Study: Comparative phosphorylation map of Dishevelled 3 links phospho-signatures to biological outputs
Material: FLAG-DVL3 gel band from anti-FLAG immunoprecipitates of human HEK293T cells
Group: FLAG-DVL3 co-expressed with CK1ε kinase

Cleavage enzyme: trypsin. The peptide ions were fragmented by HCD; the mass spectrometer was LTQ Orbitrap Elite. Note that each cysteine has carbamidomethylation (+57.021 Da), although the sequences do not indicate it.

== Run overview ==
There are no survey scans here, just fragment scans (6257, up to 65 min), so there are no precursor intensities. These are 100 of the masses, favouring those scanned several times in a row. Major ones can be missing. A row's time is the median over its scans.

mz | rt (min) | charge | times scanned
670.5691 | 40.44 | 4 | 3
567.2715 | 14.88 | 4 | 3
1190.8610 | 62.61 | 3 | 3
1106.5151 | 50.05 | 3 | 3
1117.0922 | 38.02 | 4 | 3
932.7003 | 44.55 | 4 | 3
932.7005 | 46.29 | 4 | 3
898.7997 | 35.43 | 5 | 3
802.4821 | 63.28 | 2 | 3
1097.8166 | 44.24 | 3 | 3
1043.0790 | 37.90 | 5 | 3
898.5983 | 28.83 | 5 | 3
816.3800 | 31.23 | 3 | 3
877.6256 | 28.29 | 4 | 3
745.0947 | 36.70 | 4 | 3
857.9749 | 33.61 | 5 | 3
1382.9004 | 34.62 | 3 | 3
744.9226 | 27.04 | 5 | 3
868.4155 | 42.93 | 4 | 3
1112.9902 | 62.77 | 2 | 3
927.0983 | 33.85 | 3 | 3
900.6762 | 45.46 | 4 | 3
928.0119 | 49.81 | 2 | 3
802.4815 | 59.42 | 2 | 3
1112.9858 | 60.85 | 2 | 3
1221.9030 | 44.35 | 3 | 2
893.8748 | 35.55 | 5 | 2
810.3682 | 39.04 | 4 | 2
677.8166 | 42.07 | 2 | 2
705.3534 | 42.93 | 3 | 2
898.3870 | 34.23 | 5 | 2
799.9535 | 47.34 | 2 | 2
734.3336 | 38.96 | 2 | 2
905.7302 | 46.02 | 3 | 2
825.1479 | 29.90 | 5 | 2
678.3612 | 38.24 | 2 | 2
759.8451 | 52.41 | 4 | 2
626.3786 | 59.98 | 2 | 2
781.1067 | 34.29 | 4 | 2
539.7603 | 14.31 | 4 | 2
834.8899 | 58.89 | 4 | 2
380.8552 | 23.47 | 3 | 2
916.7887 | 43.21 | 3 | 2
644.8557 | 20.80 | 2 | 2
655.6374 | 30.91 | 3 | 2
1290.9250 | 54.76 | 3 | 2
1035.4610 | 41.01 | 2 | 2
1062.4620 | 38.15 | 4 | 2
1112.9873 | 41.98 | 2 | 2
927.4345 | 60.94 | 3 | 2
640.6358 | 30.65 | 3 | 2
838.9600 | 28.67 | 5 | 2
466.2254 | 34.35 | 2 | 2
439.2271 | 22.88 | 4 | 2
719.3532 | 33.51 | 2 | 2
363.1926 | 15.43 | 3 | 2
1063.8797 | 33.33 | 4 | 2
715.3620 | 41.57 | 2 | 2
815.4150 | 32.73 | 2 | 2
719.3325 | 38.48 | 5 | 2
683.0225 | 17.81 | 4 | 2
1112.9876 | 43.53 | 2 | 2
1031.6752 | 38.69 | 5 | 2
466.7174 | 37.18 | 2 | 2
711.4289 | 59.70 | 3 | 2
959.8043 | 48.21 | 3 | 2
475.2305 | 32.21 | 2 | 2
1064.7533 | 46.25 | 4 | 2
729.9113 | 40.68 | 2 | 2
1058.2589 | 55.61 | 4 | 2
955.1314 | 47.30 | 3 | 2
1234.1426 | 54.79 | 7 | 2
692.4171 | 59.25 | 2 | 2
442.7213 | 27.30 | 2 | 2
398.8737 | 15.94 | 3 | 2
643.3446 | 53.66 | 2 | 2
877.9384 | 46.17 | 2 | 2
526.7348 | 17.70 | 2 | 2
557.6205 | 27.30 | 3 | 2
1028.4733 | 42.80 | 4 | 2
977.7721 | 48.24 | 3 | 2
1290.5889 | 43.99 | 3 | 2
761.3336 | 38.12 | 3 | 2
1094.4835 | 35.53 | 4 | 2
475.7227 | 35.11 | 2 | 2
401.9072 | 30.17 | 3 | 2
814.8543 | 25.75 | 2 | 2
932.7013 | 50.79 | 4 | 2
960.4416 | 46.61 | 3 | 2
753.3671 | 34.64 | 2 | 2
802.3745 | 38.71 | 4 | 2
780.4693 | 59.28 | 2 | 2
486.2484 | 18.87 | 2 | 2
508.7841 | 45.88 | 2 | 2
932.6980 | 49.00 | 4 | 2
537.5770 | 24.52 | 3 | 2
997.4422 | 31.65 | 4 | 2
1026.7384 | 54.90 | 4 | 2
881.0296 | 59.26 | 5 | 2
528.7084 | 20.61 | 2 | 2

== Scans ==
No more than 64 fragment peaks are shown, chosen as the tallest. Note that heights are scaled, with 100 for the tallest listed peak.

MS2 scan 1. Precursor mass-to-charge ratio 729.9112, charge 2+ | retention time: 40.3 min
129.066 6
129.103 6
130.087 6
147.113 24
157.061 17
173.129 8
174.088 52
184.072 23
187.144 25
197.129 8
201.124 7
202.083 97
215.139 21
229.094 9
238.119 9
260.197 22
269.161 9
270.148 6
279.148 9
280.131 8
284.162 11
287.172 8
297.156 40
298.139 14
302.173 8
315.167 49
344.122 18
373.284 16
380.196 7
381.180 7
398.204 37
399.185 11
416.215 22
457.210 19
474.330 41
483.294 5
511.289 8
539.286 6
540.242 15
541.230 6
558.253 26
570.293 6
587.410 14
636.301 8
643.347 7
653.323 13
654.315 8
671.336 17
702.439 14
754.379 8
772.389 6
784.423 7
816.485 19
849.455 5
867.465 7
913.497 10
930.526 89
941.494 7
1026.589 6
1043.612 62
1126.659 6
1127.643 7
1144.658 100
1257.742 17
Interpreted peaks:
147.113	y(1) +K
260.197	y(2) +L
373.284	y(3) +L
474.330	y(4) +T
587.410	y(5) +I
702.439	y(6) +D
816.485	y(7) +N
930.526	y(8) +N
1043.612	y(9) +I
1144.658	y(10) +T
1257.742	y(11) +L
202.083	b(2) +NS
315.167	b(3) +L
416.215	b(4) +T
643.347	b(6) +IN
129.103	y(1)-H2O
130.087	y(1)-NH3
913.497	y(8)-NH3
1026.589	y(9)-NH3
1126.659	y(10)-H2O
184.072	b(2)-H2O
297.156	b(3)-H2O
298.139	b(3)-NH3
398.204	b(4)-H2O
399.185	b(4)-NH3
511.289	b(5)-H2O
174.088	a(2)
287.172	a(3)
173.129	internal SL-CO
187.144	internal LT-CO
197.129	internal LT-H2O
201.124	internal SL
215.139	internal LT
229.094	internal NN
284.162	internal SLT-H2O
302.173	internal SLT
344.122	internal NND
Peptide call: NSLTINNDITLLK - almost certain, 99%
Protein: Chymotrypsinogen A (P00766, Bos taurus), a common contaminant

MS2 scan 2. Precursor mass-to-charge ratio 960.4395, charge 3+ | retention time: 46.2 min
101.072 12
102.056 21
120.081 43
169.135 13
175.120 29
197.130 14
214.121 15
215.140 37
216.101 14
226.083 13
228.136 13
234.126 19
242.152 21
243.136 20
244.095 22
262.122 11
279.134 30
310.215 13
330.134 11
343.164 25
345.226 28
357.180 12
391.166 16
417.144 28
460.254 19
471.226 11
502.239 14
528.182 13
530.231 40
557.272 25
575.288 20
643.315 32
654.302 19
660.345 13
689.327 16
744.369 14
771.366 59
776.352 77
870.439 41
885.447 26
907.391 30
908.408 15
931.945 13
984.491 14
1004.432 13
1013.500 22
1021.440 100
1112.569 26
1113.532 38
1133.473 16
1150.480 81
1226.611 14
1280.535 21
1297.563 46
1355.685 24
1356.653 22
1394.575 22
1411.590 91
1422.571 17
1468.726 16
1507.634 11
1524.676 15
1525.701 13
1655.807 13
Interpreted peaks:
175.120	y(1) +R
345.226	y(3) +AV
460.254	y(4) +D
575.288	y(5) +D
689.327	y(6) +N
776.352	y(7) +S
907.391	y(8) +M
1021.440	y(9) +N
1150.480	y(10) +E
1297.563	y(11) +F
1411.590	y(12) +N
1524.676	y(13) +I
243.136	b(2) +IE
885.447	b(8)
1013.500	b(9) +Q
1112.569	b(10) +V
1226.611	b(11) +N
1468.726	b(13) +EI
557.272	y(5)-H2O
279.134	y(5)-H2O²⁺
1133.473	y(10)-NH3
1280.535	y(11)-NH3
1394.575	y(12)-NH3
1507.634	y(13)-NH3
215.140	a(2)
214.121	internal VN
216.101	internal NE-CO
226.083	internal NE-H2O
228.136	internal QV
242.152	internal LQ
244.095	internal NE
343.164	internal VNE
357.180	internal NEI
417.144	internal PGDM(ox)
530.231	internal PGDM(ox)L
643.315	internal PGDM(ox)LL
101.072	Imm-Q
102.056	Imm-E
120.081	Imm-F
Peptide call: IEPGDM(ox)LLQVNEINFENMSNDDAVR - almost certain, 98%
Protein: Segment polarity protein dishevelled homolog DVL-3 (DVL3, Q92997)

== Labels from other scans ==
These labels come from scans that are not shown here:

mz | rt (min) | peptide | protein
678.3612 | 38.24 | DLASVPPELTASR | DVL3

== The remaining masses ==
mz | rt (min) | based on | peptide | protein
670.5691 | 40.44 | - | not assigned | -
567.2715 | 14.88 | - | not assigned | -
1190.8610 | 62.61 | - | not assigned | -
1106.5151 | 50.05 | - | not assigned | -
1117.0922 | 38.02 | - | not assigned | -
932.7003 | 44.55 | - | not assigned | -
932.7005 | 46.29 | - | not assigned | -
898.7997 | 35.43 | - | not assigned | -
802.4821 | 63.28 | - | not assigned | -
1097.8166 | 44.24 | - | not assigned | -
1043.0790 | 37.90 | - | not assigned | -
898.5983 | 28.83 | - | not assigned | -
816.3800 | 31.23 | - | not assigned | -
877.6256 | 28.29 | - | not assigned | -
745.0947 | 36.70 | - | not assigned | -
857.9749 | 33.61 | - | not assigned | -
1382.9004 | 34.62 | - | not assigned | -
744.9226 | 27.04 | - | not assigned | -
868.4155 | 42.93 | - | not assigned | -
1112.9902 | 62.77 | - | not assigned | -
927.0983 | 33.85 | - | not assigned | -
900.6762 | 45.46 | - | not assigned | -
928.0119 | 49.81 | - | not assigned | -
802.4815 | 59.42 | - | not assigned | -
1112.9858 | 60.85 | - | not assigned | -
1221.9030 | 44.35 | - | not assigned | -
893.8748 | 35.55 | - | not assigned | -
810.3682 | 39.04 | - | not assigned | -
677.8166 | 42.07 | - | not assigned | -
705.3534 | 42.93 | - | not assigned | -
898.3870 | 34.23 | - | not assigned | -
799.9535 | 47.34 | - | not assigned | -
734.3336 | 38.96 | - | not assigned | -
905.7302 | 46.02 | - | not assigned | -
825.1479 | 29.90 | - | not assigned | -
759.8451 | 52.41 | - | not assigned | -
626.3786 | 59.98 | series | likely a PEG-type polymer or detergent, in a series with steps of C2H4O | -
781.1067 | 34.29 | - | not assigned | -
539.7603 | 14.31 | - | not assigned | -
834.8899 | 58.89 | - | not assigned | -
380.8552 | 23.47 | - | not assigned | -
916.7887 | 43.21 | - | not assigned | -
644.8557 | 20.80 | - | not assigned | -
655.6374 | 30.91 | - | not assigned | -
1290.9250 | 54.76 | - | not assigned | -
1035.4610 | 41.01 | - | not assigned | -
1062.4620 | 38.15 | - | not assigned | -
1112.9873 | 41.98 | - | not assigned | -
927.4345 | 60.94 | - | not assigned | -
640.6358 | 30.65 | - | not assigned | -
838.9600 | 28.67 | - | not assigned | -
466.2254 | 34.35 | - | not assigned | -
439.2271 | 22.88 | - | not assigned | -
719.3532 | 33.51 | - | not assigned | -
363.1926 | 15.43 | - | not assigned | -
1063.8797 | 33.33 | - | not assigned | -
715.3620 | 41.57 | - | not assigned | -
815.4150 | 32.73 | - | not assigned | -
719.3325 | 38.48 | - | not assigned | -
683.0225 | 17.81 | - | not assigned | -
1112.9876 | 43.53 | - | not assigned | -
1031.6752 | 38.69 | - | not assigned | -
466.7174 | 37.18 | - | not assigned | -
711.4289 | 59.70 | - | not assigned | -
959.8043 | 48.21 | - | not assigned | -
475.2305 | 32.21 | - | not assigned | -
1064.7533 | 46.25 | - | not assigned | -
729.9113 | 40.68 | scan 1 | NSLTINNDITLLK | Chymotrypsinogen A (P00766) of Bos taurus, a contaminant
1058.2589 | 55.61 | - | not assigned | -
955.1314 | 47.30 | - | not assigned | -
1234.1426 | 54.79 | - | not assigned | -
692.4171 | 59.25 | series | likely a PEG-type polymer or detergent, in a series with steps of C2H4O | -
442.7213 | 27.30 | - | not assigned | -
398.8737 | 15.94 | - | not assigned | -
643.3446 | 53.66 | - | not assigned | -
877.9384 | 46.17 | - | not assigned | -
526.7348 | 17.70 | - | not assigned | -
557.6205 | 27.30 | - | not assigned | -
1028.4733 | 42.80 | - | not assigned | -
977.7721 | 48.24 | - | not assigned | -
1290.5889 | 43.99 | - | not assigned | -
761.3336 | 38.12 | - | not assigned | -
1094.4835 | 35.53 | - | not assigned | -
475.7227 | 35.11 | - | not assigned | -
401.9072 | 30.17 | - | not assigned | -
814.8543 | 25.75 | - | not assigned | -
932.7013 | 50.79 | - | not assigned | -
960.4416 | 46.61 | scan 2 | IEPGDM(ox)LLQVNEINFENMSNDDAVR | DVL3
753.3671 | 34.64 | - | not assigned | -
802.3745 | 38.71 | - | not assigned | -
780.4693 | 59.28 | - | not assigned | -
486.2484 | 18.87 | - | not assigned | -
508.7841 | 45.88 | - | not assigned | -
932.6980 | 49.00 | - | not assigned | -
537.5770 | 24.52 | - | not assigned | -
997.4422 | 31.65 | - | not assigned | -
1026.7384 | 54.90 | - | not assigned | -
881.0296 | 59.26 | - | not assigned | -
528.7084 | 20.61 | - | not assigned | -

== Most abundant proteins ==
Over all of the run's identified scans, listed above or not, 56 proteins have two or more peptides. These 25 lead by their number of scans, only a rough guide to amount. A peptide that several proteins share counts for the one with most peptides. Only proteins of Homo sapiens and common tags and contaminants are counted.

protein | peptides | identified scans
Segment polarity protein dishevelled homolog DVL-3 (DVL3, Q92997) | 45 | 75
Keratin, type II cytoskeletal 1 (KRT1, P04264), a common contaminant | 17 | 17
Chymotrypsinogen A (P00766, Bos taurus), a common contaminant | 13 | 17
Keratin, type I cytoskeletal 10 (KRT10, P13645), a common contaminant | 16 | 16
Nucleolar RNA helicase 2 (DDX21, Q9NR30) | 14 | 15
Keratin, type I cytoskeletal 9 (KRT9, P35527), a common contaminant | 13 | 14
Heterogeneous nuclear ribonucleoprotein U (HNRNPU, Q00839) | 13 | 13
Heat shock protein HSP 90-beta (HSP90AB1, P08238) | 11 | 13
Keratin, type II cytoskeletal 2 epidermal (KRT2, P35908), a common contaminant | 12 | 12
Heterogeneous nuclear ribonucleoprotein U-like protein 1 (HNRNPUL1, Q9BUJ2) | 11 | 11
AP-2 complex subunit alpha-2 (AP2A2, O94973) | 9 | 9
Eukaryotic translation initiation factor 3 subunit C (EIF3C, Q99613) | 8 | 9
Transcription intermediary factor 1-beta (TRIM28, Q13263) | 8 | 8
Kinesin-like protein KIF2A (KIF2A, O00139) | 8 | 8
DNA replication licensing factor MCM5 (MCM5, P33992) | 8 | 8
Albumin (ALB, P02769, Bos taurus), a common contaminant | 8 | 8
Trypsin (P00761, Sus scrofa), a common contaminant | 6 | 7
116 kDa U5 small nuclear ribonucleoprotein component (EFTUD2, Q15029) | 6 | 6
Cell division cycle 5-like protein (CDC5L, Q99459) | 6 | 6
C-1-tetrahydrofolate synthase, cytoplasmic (MTHFD1, P11586) | 6 | 6
Double-stranded RNA-specific adenosine deaminase (ADAR, P55265) | 6 | 6
AP-2 complex subunit beta (AP2B1, P63010) | 6 | 6
U4/U6 small nuclear ribonucleoprotein Prp3 (PRPF3, O43395) | 6 | 6
ATP-dependent RNA helicase DHX15 (DHX15, O43143) | 5 | 5
Segment polarity protein dishevelled homolog DVL-2 (DVL2, O14641) | 5 | 5